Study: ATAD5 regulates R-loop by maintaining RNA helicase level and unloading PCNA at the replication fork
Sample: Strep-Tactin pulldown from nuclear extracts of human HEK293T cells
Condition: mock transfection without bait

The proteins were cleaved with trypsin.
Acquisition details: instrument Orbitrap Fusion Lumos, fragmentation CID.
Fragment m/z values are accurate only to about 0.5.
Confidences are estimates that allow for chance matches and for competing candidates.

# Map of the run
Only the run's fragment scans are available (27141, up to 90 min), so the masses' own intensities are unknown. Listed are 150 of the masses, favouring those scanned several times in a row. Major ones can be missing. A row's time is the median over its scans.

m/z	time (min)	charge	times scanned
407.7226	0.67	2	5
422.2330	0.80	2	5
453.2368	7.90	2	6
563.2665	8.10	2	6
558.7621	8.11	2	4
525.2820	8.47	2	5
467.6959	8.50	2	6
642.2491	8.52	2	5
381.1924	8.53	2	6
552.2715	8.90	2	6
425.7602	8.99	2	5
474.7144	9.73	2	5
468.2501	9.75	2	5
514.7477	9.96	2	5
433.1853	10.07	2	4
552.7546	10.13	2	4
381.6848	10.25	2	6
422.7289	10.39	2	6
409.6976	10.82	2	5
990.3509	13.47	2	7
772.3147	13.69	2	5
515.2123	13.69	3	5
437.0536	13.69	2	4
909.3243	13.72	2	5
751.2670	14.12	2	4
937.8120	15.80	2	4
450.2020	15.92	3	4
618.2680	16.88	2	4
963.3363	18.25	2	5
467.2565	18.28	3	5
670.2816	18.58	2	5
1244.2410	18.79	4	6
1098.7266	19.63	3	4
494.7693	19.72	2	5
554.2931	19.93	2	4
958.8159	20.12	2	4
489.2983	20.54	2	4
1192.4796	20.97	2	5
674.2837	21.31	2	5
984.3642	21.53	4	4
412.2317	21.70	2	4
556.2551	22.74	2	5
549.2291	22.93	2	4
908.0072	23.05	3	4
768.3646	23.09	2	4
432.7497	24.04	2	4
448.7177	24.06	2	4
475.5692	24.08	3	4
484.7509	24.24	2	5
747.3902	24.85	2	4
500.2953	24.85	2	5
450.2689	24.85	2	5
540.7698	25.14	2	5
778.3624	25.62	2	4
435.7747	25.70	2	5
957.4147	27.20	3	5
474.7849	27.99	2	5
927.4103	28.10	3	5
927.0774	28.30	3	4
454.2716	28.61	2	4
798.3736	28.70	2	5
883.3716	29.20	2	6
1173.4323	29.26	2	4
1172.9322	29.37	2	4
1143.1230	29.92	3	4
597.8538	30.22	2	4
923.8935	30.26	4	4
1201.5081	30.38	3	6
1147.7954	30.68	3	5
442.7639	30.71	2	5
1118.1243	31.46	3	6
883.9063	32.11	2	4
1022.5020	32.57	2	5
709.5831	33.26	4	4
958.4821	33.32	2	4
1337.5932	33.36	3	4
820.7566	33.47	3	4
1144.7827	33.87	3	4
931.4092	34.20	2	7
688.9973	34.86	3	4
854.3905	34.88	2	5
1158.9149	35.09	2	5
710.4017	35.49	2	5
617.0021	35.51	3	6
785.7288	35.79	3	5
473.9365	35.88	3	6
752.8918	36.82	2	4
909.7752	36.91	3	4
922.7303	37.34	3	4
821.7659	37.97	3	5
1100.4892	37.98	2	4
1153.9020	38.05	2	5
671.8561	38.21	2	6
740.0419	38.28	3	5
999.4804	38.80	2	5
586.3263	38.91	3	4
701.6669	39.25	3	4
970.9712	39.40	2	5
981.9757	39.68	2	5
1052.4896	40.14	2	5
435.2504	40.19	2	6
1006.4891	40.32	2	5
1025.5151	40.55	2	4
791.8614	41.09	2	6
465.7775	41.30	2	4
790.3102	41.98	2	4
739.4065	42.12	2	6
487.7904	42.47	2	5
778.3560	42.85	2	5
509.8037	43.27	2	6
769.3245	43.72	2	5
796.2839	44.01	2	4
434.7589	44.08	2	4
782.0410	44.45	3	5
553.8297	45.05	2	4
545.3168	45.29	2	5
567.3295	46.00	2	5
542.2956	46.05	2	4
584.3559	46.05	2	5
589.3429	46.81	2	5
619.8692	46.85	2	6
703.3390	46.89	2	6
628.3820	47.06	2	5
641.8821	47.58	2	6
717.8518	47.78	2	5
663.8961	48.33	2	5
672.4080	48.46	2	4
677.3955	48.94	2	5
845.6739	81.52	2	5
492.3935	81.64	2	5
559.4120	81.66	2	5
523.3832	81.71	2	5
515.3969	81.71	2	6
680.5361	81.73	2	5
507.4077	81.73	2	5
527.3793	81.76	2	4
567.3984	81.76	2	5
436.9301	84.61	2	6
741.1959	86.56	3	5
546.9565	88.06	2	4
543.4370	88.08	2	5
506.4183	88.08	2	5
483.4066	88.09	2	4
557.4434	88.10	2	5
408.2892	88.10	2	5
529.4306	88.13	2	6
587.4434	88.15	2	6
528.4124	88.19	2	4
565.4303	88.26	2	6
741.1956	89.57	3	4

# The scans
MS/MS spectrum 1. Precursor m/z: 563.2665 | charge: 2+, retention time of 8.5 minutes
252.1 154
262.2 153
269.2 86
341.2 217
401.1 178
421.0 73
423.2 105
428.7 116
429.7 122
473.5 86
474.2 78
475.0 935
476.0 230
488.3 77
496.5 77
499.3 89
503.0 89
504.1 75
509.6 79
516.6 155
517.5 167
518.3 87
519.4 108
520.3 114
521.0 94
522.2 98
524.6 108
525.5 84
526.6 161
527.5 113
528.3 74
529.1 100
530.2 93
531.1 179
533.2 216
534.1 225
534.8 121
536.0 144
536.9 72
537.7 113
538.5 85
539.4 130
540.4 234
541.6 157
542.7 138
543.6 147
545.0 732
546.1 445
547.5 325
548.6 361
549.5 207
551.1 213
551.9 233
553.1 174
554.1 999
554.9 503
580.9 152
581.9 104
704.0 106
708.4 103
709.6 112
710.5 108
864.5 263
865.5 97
Ranked matches:
* SSSRGPYESR 0.98
Peaks accounted for: [(262.2, "y2 or b3"), (475.0, "b5"), (476.0, "b5 isotope"), (708.4, "y6"), (864.5, "y7 or b8")]

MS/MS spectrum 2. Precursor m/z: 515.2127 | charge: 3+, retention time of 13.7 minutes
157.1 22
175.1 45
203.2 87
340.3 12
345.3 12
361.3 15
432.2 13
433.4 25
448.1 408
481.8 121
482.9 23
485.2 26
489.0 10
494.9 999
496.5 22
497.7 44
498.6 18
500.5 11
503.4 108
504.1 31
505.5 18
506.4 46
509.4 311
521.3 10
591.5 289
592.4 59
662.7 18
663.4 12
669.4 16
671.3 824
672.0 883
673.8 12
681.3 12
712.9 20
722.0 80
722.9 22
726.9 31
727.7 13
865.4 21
Ranked matches:
* TTC[+57.0215]C[+57.0215]RPSC[+57.0215]C[+57.0215]VSR 0.99
Peaks accounted for: [(157.1, "y1-H2O"), (203.2, "b2"), (433.4, "y7 2+"), (448.1, "y10 3+"), (481.8, "y11 3+"), (503.4, "b8-H2O 2+ or y4-H2O"), (509.4, "prec-H2O 3+"), (591.5, "y9 2+"), (671.3, "y10 2+"), (712.9, "y11-H2O 2+"), (722.0, "y11 2+"), (865.4, "y7")]

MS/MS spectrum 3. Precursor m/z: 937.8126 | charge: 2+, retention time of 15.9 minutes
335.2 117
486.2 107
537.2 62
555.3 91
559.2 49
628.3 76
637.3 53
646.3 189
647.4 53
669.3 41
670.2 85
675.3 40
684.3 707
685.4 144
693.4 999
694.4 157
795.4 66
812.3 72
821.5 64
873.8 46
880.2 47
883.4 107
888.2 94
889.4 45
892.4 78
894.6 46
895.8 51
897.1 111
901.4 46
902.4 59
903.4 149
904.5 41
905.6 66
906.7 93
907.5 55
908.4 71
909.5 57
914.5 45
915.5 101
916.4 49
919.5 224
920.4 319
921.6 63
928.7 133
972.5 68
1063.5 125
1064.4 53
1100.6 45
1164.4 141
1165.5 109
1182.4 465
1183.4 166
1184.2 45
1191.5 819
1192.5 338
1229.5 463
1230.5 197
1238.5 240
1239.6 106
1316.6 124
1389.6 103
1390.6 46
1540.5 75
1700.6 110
Ranked matches:
* THC[+57.0215]C[+57.0215]SPC[+57.0215]C[+57.0215]QPTC[+47.9847]C[+57.0215]R 0.90
Peaks accounted for: [(335.2, "y2"), (486.2, "y3"), (559.2, "b4"), (628.3, "b5-H2O"), (646.3, "b5"), (647.4, "b5 isotope"), (684.3, "y5"), (685.4, "y5 isotope"), (795.4, "y6-NH3"), (812.3, "y6"), (903.4, "b7"), (904.5, "b7 isotope"), (928.7, "prec-H2O 2+"), (972.5, "y7"), (1063.5, "b8"), (1064.4, "b8 isotope"), (1191.5, "b9"), (1192.5, "b9 isotope"), (1229.5, "y9"), (1230.5, "y9 isotope"), (1316.6, "y10"), (1389.6, "b11"), (1390.6, "b11 isotope"), (1540.5, "b12"), (1700.6, "b13")]

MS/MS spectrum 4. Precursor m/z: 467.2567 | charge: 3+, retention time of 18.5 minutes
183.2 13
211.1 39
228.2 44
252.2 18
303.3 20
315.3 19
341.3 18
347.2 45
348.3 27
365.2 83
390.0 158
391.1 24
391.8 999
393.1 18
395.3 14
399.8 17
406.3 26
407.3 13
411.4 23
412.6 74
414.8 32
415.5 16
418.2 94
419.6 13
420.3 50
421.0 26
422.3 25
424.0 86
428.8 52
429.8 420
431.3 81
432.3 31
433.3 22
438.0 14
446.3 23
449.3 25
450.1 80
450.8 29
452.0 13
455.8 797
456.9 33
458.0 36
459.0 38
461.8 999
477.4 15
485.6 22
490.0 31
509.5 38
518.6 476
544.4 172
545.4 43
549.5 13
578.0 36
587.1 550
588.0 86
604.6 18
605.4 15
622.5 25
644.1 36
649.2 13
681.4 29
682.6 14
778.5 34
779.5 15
Ranked matches:
* INHGSLPHLQQR 0.99
Peaks accounted for: [(211.1, "b2-NH3"), (228.2, "b2"), (347.2, "b3-H2O"), (365.2, "b3"), (390.0, "y6 2+"), (391.8, "y10 3+"), (422.3, "b4"), (428.8, "b8 2+"), (429.8, "y11 3+"), (431.3, "y3"), (432.3, "y3 isotope"), (446.3, "y7 2+"), (490.0, "y8 2+"), (518.6, "y9 2+"), (544.4, "y4"), (545.4, "y4 isotope"), (587.1, "y10 2+"), (622.5, "b6"), (644.1, "y11 2+"), (681.4, "y5"), (778.5, "y6"), (779.5, "y6 isotope")]

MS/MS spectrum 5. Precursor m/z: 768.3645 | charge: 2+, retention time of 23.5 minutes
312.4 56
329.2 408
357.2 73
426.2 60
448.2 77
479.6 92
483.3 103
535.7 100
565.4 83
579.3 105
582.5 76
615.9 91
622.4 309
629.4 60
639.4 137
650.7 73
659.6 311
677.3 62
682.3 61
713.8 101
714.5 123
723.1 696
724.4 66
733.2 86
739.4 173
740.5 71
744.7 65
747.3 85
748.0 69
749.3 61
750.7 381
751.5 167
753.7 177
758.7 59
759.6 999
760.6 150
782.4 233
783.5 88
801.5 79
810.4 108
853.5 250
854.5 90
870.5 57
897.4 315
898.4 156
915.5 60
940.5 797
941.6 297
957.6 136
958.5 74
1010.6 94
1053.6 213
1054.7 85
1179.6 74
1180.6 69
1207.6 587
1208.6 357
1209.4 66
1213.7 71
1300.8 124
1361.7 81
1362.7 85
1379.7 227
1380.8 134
Ranked matches:
* AFSC[+57.0215]ISAC[+57.0215]GPRPGR 0.99
Peaks accounted for: [(312.4, "y3-NH3"), (329.2, "y3"), (448.2, "b4-H2O"), (479.6, "y9 2+"), (565.4, "y5-NH3"), (579.3, "b5"), (582.5, "y5"), (615.9, "y11 2+"), (622.4, "y6-NH3"), (639.4, "y6"), (659.6, "y12 2+"), (733.2, "y13 2+"), (759.6, "prec-H2O 2+"), (782.4, "y7-NH3"), (783.5, "y7-NH3 isotope"), (853.5, "y8-NH3"), (854.5, "y8-NH3 isotope"), (870.5, "y8"), (897.4, "b8"), (898.4, "b8 isotope"), (940.5, "y9-NH3"), (941.6, "y9-NH3 isotope"), (957.6, "y9"), (958.5, "y9 isotope"), (1053.6, "y10-NH3"), (1054.7, "y10-NH3 isotope"), (1179.6, "a11"), (1207.6, "b11"), (1208.6, "b11 isotope"), (1213.7, "y11-NH3"), (1361.7, "b13"), (1362.7, "b13 isotope")]

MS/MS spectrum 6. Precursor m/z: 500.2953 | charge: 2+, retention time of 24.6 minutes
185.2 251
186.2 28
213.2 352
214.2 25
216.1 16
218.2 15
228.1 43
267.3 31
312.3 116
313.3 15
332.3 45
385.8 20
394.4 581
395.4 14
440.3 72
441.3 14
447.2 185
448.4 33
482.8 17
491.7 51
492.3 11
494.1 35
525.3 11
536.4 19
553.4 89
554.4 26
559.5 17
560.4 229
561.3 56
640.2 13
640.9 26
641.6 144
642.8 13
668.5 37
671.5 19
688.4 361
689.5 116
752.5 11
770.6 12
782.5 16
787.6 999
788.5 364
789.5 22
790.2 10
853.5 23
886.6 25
Ranked matches:
* LVVQIDNAK 0.99
Peaks accounted for: [(185.2, "a2"), (213.2, "b2"), (218.2, "y2"), (312.3, "b3"), (332.3, "y3"), (394.4, "y7 2+"), (440.3, "b4"), (441.3, "b4 isotope"), (447.2, "y4"), (448.4, "y4 isotope"), (553.4, "b5"), (554.4, "b5 isotope"), (560.4, "y5"), (561.3, "y5 isotope"), (668.5, "b6"), (688.4, "y6"), (689.5, "y6 isotope"), (782.5, "b7"), (787.6, "y7"), (788.5, "y7 isotope"), (853.5, "b8"), (886.6, "y8")]

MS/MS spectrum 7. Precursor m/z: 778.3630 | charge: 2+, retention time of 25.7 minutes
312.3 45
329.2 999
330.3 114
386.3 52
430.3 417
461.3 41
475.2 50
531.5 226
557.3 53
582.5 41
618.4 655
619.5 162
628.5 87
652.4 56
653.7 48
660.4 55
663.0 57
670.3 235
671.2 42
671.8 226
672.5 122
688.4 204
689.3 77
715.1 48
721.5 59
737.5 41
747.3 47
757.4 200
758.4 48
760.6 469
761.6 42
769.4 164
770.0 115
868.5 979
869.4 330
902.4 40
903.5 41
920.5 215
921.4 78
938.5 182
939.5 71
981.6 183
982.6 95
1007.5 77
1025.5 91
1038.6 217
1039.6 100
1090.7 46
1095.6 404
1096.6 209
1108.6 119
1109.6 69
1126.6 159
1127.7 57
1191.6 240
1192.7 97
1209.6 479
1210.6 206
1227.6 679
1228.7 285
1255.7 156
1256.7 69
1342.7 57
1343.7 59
Ranked matches:
* GGVSC[+57.0215]GGLSYSTTPGR 0.99
Peaks accounted for: [(312.3, "y3-NH3"), (329.2, "y3"), (430.3, "y4"), (461.3, "b5"), (531.5, "y5"), (557.3, "b7-H2O"), (618.4, "y6"), (619.5, "y6 isotope"), (628.5, "y12 2+"), (660.4, "a8"), (670.3, "b8-H2O"), (671.2, "b8-H2O isotope"), (671.8, "y13 2+"), (688.4, "b8"), (689.3, "b8 isotope"), (721.5, "y14 2+"), (757.4, "b9-H2O"), (769.4, "prec-H2O 2+"), (868.5, "y8"), (869.4, "y8 isotope"), (920.5, "b10-H2O"), (921.4, "b10-H2O isotope"), (938.5, "b10"), (939.5, "b10 isotope"), (981.6, "y9"), (982.6, "y9 isotope"), (1007.5, "b11-H2O"), (1025.5, "b11"), (1038.6, "y10"), (1039.6, "y10 isotope"), (1095.6, "y11"), (1096.6, "y11 isotope"), (1108.6, "b12-H2O"), (1109.6, "b12-H2O isotope"), (1126.6, "b12"), (1127.7, "b12 isotope"), (1209.6, "b13-H2O"), (1210.6, "b13-H2O isotope"), (1227.6, "b13"), (1228.7, "b13 isotope"), (1255.7, "y12"), (1256.7, "y12 isotope"), (1342.7, "y13"), (1343.7, "y13 isotope")]

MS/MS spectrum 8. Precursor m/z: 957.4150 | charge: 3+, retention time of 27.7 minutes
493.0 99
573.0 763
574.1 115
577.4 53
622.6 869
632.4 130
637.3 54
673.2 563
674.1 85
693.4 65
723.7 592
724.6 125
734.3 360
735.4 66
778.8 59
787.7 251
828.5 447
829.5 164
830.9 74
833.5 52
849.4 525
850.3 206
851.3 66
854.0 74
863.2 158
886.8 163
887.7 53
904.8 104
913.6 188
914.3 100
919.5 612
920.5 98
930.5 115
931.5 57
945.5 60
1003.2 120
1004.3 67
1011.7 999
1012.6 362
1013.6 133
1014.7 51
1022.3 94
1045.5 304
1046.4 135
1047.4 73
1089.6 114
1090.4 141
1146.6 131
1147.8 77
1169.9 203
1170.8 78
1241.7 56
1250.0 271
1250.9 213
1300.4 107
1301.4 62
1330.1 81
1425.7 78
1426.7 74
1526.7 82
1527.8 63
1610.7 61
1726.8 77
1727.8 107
Ranked matches:
* DPC[+57.0215]C[+57.0215]C[+57.0215]RPVTC[+47.9847]QTTVC[+57.0215]RPVTC[+57.0215]VPR 0.90
Peaks accounted for: [(493.0, "y8 2+"), (573.0, "y9 2+"), (622.6, "y10 2+"), (632.4, "y5"), (673.2, "y11 2+"), (693.4, "b5"), (723.7, "y12 2+"), (787.7, "y13 2+"), (828.5, "y7"), (829.5, "y7 isotope"), (833.5, "y20 3+"), (849.4, "b6"), (850.3, "b6 isotope"), (854.0, "y14-H2O 2+"), (863.2, "y14 2+"), (886.8, "y21 3+"), (913.6, "y15 2+"), (919.5, "y22 3+"), (1011.7, "y17 2+"), (1022.3, "b16 2+"), (1045.5, "b8"), (1046.4, "b8 isotope"), (1089.6, "y18 2+"), (1146.6, "b9"), (1169.9, "y19 2+"), (1250.0, "y20 2+"), (1300.4, "b21 2+"), (1330.1, "y21 2+"), (1425.7, "b11"), (1426.7, "b11 isotope"), (1526.7, "b12"), (1527.8, "b12 isotope"), (1610.7, "b13-NH3"), (1726.8, "b14")]

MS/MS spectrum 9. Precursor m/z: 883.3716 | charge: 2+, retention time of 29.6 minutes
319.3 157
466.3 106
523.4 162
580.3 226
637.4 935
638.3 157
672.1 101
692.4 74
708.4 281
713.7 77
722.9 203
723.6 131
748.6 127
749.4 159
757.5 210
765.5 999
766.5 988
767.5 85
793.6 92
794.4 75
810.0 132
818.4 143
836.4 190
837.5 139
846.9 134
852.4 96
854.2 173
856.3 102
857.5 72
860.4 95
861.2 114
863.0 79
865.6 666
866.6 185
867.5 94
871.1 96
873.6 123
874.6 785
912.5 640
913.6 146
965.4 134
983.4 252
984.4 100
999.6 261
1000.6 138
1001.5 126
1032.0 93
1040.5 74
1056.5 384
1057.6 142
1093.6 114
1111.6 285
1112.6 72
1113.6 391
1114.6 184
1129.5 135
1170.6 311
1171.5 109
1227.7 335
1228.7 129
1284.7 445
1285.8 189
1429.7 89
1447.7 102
Ranked matches:
* FSSC[+57.0215]GGGGGSFGAGGGFGSR 0.99
Peaks accounted for: [(319.3, "y3"), (466.3, "y4"), (523.4, "y5"), (580.3, "y6"), (637.4, "y7"), (638.3, "y7 isotope"), (692.4, "b8-H2O"), (708.4, "y8"), (713.7, "y17-H2O 2+"), (722.9, "y17 2+"), (749.4, "b9-H2O"), (765.5, "y9"), (810.0, "y19 2+"), (836.4, "b10-H2O"), (874.6, "prec-H2O 2+"), (912.5, "y10"), (913.6, "y10 isotope"), (983.4, "b11-H2O"), (984.4, "b11-H2O isotope"), (999.6, "y11"), (1000.6, "y11 isotope"), (1040.5, "b12-H2O"), (1056.5, "y12"), (1057.6, "y12 isotope"), (1111.6, "b13-H2O"), (1112.6, "b13-H2O isotope"), (1113.6, "y13"), (1114.6, "y13 isotope"), (1129.5, "b13"), (1170.6, "y14"), (1171.5, "y14 isotope"), (1227.7, "y15"), (1228.7, "y15 isotope"), (1284.7, "y16"), (1285.8, "y16 isotope"), (1429.7, "b17-H2O"), (1447.7, "b17")]

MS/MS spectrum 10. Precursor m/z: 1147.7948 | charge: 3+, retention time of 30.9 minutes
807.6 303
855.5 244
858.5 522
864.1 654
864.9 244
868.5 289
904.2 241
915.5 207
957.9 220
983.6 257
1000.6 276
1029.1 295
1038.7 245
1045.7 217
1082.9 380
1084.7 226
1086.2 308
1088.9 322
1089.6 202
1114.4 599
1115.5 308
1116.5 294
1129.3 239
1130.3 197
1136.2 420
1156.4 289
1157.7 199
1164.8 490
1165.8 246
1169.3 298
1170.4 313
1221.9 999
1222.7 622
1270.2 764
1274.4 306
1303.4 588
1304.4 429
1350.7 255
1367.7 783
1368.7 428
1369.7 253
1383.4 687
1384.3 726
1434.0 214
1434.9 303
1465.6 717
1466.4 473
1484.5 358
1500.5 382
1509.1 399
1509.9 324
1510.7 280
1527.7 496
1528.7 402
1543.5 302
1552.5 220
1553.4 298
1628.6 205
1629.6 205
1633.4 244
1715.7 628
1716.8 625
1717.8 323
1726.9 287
Ranked matches:
* VSC[+47.9847]HTTC[+57.0215]YRPTC[+57.0215]VISTC[+57.0215]PRPLC[+57.0215]C[+57.0215]ASSC[+57.0215]C[+57.0215] 0.85
Peaks accounted for: [(807.6, "b13 2+"), (858.5, "y14 2+"), (864.1, "b14 2+"), (904.2, "y7"), (957.9, "b16 2+"), (1114.4, "y9"), (1115.5, "y9 isotope"), (1156.4, "b9 or b19-NH3 2+"), (1164.8, "b19 2+"), (1221.9, "y20 2+"), (1303.4, "y21 2+"), (1367.7, "y11"), (1368.7, "y11 isotope"), (1383.4, "y22 2+"), (1434.0, "y23 2+"), (1465.6, "b24 2+"), (1484.5, "y24 2+"), (1509.1, "b25 2+"), (1527.7, "y12"), (1528.7, "y12 isotope"), (1552.5, "b26 2+"), (1628.6, "y13 or y26 2+"), (1715.7, "y14"), (1716.8, "y14 isotope"), (1726.9, "b14")]

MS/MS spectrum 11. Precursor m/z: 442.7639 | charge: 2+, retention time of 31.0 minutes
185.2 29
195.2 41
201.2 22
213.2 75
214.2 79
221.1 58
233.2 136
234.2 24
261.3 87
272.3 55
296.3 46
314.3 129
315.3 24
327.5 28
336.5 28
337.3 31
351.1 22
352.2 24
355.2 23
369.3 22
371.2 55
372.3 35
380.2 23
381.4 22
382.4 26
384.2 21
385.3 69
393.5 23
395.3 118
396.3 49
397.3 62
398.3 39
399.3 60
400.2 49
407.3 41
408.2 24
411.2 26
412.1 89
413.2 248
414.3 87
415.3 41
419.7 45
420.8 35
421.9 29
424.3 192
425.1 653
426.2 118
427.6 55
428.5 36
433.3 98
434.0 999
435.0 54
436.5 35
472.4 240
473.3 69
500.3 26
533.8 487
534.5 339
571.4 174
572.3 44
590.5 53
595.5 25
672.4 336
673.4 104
Ranked matches:
* ATVVEIPR 0.50
Peaks accounted for: [(371.2, "b4"), (385.3, "y3"), (434.0, "prec-H2O 2+"), (472.4, "a5"), (500.3, "b5")]

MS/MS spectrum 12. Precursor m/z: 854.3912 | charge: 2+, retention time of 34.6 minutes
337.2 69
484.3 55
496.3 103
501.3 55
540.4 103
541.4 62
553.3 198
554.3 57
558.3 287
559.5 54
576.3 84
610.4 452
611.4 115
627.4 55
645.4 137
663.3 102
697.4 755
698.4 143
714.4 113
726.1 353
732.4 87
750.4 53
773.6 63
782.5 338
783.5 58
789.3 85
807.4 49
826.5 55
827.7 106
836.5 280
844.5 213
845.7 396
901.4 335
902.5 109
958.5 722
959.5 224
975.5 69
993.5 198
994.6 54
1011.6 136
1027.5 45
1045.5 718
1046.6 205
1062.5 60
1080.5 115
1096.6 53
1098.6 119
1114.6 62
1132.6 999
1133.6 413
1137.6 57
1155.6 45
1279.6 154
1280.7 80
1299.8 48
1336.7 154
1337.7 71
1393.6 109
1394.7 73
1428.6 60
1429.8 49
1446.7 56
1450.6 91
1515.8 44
Ranked matches:
* GSLGGGFSSGGFSGGSFSR 0.99
Peaks accounted for: [(496.3, "y4"), (553.3, "y5"), (554.3, "y5 isotope"), (558.3, "b7-H2O"), (559.5, "b7-H2O isotope"), (576.3, "b7"), (610.4, "y6"), (611.4, "y6 isotope"), (645.4, "b8-H2O"), (663.3, "b8"), (697.4, "y7"), (698.4, "y7 isotope"), (726.1, "y16 2+"), (732.4, "b9-H2O"), (750.4, "b9"), (782.5, "y17 2+"), (789.3, "b10-H2O"), (807.4, "b10"), (826.5, "y8-H2O"), (844.5, "y8"), (845.7, "prec-H2O 2+"), (901.4, "y9"), (902.5, "y9 isotope"), (958.5, "y10"), (959.5, "y10 isotope"), (993.5, "b12-H2O"), (994.6, "b12-H2O isotope"), (1011.6, "b12"), (1027.5, "y11-H2O"), (1045.5, "y11"), (1046.6, "y11 isotope"), (1080.5, "b13-H2O"), (1098.6, "b13"), (1114.6, "y12-H2O"), (1132.6, "y12"), (1133.6, "y12 isotope"), (1137.6, "b14-H2O"), (1155.6, "b14"), (1279.6, "y13"), (1280.7, "y13 isotope"), (1299.8, "b16"), (1336.7, "y14"), (1337.7, "y14 isotope"), (1393.6, "y15"), (1394.7, "y15 isotope"), (1428.6, "b17-H2O"), (1446.7, "b17"), (1450.6, "y16"), (1515.8, "b18-H2O")]

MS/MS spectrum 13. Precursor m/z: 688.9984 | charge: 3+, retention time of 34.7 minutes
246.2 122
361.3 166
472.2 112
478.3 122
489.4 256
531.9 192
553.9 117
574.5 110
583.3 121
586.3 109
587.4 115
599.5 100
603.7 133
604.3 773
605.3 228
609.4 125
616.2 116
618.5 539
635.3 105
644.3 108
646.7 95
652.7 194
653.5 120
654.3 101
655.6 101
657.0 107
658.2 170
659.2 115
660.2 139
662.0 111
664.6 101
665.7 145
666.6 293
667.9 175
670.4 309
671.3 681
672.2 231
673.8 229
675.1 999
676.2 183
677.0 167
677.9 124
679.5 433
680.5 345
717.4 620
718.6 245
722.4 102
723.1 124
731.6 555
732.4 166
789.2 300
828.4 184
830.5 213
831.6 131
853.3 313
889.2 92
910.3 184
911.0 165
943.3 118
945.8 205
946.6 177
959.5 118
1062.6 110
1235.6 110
Ranked matches:
* RAEDGSVIDYELIDQDAR 0.99
Peaks accounted for: [(246.2, "y2"), (361.3, "y3"), (472.2, "b4 or b9 2+"), (489.4, "y4"), (553.9, "b10 2+"), (586.3, "y5-H2O"), (604.3, "y5"), (605.3, "y5 isotope"), (609.4, "b11-H2O 2+"), (618.5, "b11 2+"), (675.1, "b12 2+"), (717.4, "y6"), (718.6, "y6 isotope"), (722.4, "b13-H2O 2+"), (731.6, "b13 2+"), (789.2, "b14 2+"), (828.4, "b8"), (830.5, "y7"), (831.6, "y7 isotope"), (853.3, "b15 2+"), (959.5, "y8"), (1235.6, "b11")]

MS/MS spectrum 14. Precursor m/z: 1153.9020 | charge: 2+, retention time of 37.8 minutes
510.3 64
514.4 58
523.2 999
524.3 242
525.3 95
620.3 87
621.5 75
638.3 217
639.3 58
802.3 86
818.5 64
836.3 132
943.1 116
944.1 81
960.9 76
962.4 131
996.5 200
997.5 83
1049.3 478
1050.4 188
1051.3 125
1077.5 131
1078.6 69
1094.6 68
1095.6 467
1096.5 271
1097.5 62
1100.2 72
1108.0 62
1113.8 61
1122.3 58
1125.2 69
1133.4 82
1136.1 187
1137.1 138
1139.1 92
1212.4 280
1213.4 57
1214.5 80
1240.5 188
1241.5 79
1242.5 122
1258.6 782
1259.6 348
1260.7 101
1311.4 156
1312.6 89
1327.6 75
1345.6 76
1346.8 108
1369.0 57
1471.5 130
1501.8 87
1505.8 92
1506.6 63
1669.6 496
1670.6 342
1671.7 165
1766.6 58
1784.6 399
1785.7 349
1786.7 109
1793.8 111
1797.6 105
Ranked matches:
* TTC[+57.0215]FQPTC[+57.0215]VYSC[+57.0215]C[+47.9847]QPSC[+57.0215]C[+57.0215] 0.90
Peaks accounted for: [(510.3, "b4"), (523.2, "y4"), (524.3, "y4 isotope"), (620.3, "b5-H2O"), (638.3, "b5"), (639.3, "b5 isotope"), (802.3, "y6"), (818.5, "b7-H2O"), (836.3, "b7"), (962.4, "y7"), (996.5, "b8"), (997.5, "b8 isotope"), (1049.3, "y8"), (1050.4, "y8 isotope"), (1077.5, "b9-H2O"), (1095.6, "b9"), (1096.5, "b9 isotope"), (1212.4, "y9"), (1213.4, "y9 isotope"), (1240.5, "b10-H2O"), (1258.6, "b10"), (1259.6, "b10 isotope"), (1311.4, "y10"), (1312.6, "y10 isotope"), (1327.6, "b11-H2O"), (1345.6, "b11"), (1471.5, "y11"), (1505.8, "b12"), (1506.6, "b12 isotope"), (1669.6, "y13"), (1670.6, "y13 isotope"), (1766.6, "b14-H2O"), (1784.6, "b14"), (1785.7, "b14 isotope"), (1797.6, "y14")]

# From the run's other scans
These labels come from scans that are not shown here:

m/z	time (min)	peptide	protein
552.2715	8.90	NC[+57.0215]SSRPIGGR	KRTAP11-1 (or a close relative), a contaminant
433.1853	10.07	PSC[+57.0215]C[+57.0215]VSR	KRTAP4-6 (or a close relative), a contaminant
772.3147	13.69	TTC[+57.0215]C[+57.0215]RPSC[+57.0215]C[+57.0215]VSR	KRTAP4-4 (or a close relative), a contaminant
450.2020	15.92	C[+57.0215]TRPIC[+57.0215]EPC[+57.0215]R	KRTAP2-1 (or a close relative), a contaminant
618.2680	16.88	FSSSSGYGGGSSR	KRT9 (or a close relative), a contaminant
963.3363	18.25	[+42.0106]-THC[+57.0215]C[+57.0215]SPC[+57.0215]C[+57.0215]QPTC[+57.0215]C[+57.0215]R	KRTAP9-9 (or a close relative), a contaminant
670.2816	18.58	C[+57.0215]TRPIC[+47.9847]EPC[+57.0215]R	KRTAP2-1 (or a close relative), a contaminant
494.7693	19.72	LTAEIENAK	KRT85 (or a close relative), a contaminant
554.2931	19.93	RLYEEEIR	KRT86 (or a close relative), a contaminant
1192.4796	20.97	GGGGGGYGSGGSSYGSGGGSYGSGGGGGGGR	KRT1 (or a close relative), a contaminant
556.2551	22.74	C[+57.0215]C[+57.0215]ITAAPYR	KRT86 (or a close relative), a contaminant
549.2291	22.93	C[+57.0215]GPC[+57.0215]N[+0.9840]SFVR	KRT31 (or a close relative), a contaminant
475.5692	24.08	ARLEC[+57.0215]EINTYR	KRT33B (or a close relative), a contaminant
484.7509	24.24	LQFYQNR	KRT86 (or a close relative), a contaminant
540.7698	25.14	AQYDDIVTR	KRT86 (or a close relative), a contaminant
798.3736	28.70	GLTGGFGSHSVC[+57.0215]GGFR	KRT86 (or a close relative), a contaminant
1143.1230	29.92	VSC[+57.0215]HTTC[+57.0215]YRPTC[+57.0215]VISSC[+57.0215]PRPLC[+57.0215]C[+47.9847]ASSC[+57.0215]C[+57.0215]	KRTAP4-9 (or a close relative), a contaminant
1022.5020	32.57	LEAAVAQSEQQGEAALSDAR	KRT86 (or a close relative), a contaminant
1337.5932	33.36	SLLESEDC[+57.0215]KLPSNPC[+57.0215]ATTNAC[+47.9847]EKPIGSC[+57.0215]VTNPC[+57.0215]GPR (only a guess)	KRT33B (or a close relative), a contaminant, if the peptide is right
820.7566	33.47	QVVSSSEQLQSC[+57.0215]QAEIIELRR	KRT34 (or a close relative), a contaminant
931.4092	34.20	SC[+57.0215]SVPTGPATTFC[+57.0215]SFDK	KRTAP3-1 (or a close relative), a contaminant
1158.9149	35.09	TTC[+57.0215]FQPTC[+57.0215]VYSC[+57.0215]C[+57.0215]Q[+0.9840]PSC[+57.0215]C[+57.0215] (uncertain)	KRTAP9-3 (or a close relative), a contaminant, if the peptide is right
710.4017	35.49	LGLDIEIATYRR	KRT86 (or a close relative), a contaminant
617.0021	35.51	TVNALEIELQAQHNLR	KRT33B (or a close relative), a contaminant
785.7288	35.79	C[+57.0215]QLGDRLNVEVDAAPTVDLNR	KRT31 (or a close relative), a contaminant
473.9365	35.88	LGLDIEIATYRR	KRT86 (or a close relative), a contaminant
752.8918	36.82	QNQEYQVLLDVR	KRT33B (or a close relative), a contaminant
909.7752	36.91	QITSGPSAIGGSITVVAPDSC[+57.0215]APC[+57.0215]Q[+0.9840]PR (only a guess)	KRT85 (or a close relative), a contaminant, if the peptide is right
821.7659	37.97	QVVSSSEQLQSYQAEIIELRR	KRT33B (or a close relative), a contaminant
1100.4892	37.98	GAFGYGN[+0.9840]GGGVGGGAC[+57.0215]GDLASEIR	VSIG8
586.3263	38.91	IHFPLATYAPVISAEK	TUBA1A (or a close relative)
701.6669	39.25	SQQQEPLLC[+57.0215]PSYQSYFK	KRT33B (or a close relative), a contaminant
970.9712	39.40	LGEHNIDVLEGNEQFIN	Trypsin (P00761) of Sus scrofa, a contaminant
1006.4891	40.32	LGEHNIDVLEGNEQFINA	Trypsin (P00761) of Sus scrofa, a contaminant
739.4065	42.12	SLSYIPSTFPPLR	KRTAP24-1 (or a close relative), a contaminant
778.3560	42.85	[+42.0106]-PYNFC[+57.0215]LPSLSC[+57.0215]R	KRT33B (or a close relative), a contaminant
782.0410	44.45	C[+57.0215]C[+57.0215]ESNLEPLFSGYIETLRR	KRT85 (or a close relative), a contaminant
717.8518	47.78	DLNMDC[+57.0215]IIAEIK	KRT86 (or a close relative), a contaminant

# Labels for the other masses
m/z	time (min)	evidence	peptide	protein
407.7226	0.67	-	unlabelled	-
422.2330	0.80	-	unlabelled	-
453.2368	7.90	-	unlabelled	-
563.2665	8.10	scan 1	SSSRGPYESR	HRNR, a contaminant
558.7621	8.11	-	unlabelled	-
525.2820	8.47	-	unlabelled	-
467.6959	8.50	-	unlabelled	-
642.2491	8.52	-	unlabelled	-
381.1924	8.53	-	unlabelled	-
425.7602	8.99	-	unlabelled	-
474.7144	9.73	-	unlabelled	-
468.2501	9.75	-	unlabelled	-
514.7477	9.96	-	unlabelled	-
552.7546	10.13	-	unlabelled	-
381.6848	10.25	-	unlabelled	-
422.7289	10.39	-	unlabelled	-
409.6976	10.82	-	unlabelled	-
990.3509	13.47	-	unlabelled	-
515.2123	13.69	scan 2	TTC[+57.0215]C[+57.0215]RPSC[+57.0215]C[+57.0215]VSR	KRTAP4-4 (or a close relative), a contaminant
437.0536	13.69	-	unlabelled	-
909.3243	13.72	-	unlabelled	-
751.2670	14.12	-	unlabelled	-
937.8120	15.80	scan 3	THC[+57.0215]C[+57.0215]SPC[+57.0215]C[+57.0215]QPTC[+47.9847]C[+57.0215]R	KRTAP9-9 (or a close relative), a contaminant
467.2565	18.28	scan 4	INHGSLPHLQQR	VSIG8
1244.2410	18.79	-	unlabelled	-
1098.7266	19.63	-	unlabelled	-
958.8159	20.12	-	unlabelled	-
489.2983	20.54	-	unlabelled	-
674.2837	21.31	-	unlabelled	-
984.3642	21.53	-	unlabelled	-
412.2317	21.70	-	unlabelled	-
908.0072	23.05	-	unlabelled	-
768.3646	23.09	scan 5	AFSC[+57.0215]ISAC[+57.0215]GPRPGR	KRT86 (or a close relative), a contaminant
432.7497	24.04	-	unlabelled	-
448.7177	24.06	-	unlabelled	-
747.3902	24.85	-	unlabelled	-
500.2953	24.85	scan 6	LVVQIDNAK	KRT33B (or a close relative), a contaminant
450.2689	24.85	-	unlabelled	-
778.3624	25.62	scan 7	GGVSC[+57.0215]GGLSYSTTPGR	KRT85 (or a close relative), a contaminant
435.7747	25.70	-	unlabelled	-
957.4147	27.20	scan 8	DPC[+57.0215]C[+57.0215]C[+57.0215]RPVTC[+47.9847]QTTVC[+57.0215]RPVTC[+57.0215]VPR	KRTAP2-1 (or a close relative), a contaminant
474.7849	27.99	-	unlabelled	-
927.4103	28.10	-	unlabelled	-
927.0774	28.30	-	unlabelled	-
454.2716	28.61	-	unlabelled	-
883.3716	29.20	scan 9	FSSC[+57.0215]GGGGGSFGAGGGFGSR	KRT1 (or a close relative), a contaminant
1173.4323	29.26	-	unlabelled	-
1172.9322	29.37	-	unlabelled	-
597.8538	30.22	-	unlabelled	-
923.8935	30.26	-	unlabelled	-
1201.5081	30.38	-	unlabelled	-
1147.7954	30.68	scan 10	VSC[+47.9847]HTTC[+57.0215]YRPTC[+57.0215]VISTC[+57.0215]PRPLC[+57.0215]C[+57.0215]ASSC[+57.0215]C[+57.0215]	KRTAP4-6 (or a close relative), a contaminant
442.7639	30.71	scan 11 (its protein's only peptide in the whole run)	ATVVEIPR (only a guess)	WDR87, if the peptide is right (rests on one peptide)
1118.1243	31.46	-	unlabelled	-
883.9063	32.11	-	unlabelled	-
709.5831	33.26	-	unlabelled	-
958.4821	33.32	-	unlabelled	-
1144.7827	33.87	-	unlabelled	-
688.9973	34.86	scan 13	RAEDGSVIDYELIDQDAR	ANXA2
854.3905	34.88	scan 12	GSLGGGFSSGGFSGGSFSR	KRT10 (or a close relative), a contaminant
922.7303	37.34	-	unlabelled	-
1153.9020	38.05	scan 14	TTC[+57.0215]FQPTC[+57.0215]VYSC[+57.0215]C[+47.9847]QPSC[+57.0215]C[+57.0215]	KRTAP9-3 (or a close relative), a contaminant
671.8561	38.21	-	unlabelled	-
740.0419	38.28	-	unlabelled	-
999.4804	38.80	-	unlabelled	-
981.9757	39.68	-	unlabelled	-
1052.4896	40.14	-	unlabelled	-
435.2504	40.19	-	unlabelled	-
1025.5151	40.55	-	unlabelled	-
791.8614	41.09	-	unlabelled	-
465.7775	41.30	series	probably an ethoxylated polymer, in a series 44.026 Da apart in neutral mass	-
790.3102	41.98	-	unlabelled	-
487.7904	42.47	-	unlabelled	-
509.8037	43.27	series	probably an ethoxylated polymer, in a series 44.026 Da apart in neutral mass	-
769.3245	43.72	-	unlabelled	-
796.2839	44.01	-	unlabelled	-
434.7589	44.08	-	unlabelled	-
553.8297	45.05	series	probably an ethoxylated polymer, in a series 44.026 Da apart in neutral mass	-
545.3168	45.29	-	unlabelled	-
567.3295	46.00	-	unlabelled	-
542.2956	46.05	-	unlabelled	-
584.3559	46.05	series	probably an ethoxylated polymer, in a series 44.026 Da apart in neutral mass	-
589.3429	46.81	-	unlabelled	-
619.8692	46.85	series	probably an ethoxylated polymer, in a series 44.026 Da apart in neutral mass	-
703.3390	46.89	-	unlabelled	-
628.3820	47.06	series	probably an ethoxylated polymer, in a series 44.026 Da apart in neutral mass	-
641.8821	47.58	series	probably an ethoxylated polymer, in a series 44.026 Da apart in neutral mass	-
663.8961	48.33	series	probably an ethoxylated polymer, in a series 44.026 Da apart in neutral mass	-
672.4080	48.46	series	probably an ethoxylated polymer, in a series 44.026 Da apart in neutral mass	-
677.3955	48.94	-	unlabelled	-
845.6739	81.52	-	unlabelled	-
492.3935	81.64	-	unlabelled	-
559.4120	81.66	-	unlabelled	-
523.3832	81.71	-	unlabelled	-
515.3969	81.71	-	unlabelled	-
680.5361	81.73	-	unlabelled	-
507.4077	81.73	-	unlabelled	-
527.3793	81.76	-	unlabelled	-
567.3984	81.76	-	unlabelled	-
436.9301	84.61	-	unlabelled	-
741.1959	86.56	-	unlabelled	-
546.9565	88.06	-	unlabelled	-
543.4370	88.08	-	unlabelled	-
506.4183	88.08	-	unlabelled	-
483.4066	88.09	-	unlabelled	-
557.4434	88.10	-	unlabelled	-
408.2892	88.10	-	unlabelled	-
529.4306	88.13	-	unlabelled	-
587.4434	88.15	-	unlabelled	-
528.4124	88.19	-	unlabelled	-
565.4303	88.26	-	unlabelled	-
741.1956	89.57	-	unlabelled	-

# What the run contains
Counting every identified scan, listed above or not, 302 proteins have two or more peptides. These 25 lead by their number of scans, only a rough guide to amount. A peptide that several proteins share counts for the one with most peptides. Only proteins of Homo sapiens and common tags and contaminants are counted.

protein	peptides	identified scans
Keratin, type II cuticular Hb6 (KRT86, O43790), a common contaminant	107	349
Keratin, type I cuticular Ha3-II (KRT33B, Q14525), a common contaminant	57	195
Trypsin (P00761, Sus scrofa), a common contaminant	19	158
Keratin, type II cytoskeletal 1 (KRT1, P04264), a common contaminant	53	149
Keratin, type II cuticular Hb5 (KRT85, P78386), a common contaminant	42	137
Keratin, type I cytoskeletal 9 (KRT9, P35527), a common contaminant	36	119
Keratin, type I cytoskeletal 10 (KRT10, P13645), a common contaminant	49	106
Keratin, type II cytoskeletal 2 epidermal (KRT2, P35908), a common contaminant	51	91
Keratin, type I cuticular Ha4 (KRT34, O76011), a common contaminant	26	74
Keratin, type I cuticular Ha8 (KRT38, O76015), a common contaminant	29	68
Desmoplakin (DSP, P15924)	57	67
Keratin, type II cuticular Hb2 (KRT82, Q9NSB4), a common contaminant	37	62
Keratin-associated protein 4-6 (KRTAP4-6, Q9BYQ5), a common contaminant	32	60
Propionyl-CoA carboxylase alpha chain, mitochondrial (PCCA, P05165)	30	54
Keratin-associated protein 9-9 (KRTAP9-9, Q9BYP9), a common contaminant	20	53
Pyruvate carboxylase, mitochondrial (PC, P11498)	32	51
Keratin, type I cuticular Ha2 (KRT32, Q14532), a common contaminant	20	47
Keratin-associated protein 2-1 (KRTAP2-1, Q9BYU5) (or a close relative), a common contaminant	17	47
Acetyl-CoA carboxylase 1 (ACACA, Q13085)	39	46
V-set and immunoglobulin domain-containing protein 8 (VSIG8, P0DPA2)	13	46
Keratin, type II cuticular Hb3 (KRT83, P78385), a common contaminant	18	45
Heterogeneous nuclear ribonucleoprotein M (HNRNPM, P52272)	28	42
Keratin, type II cytoskeletal 5 (KRT5, P13647), a common contaminant	27	42
Keratin, type I cuticular Ha5 (KRT35, Q92764), a common contaminant	26	41
Keratin, type I cuticular Ha3-I (KRT33A, O76009), a common contaminant	18	40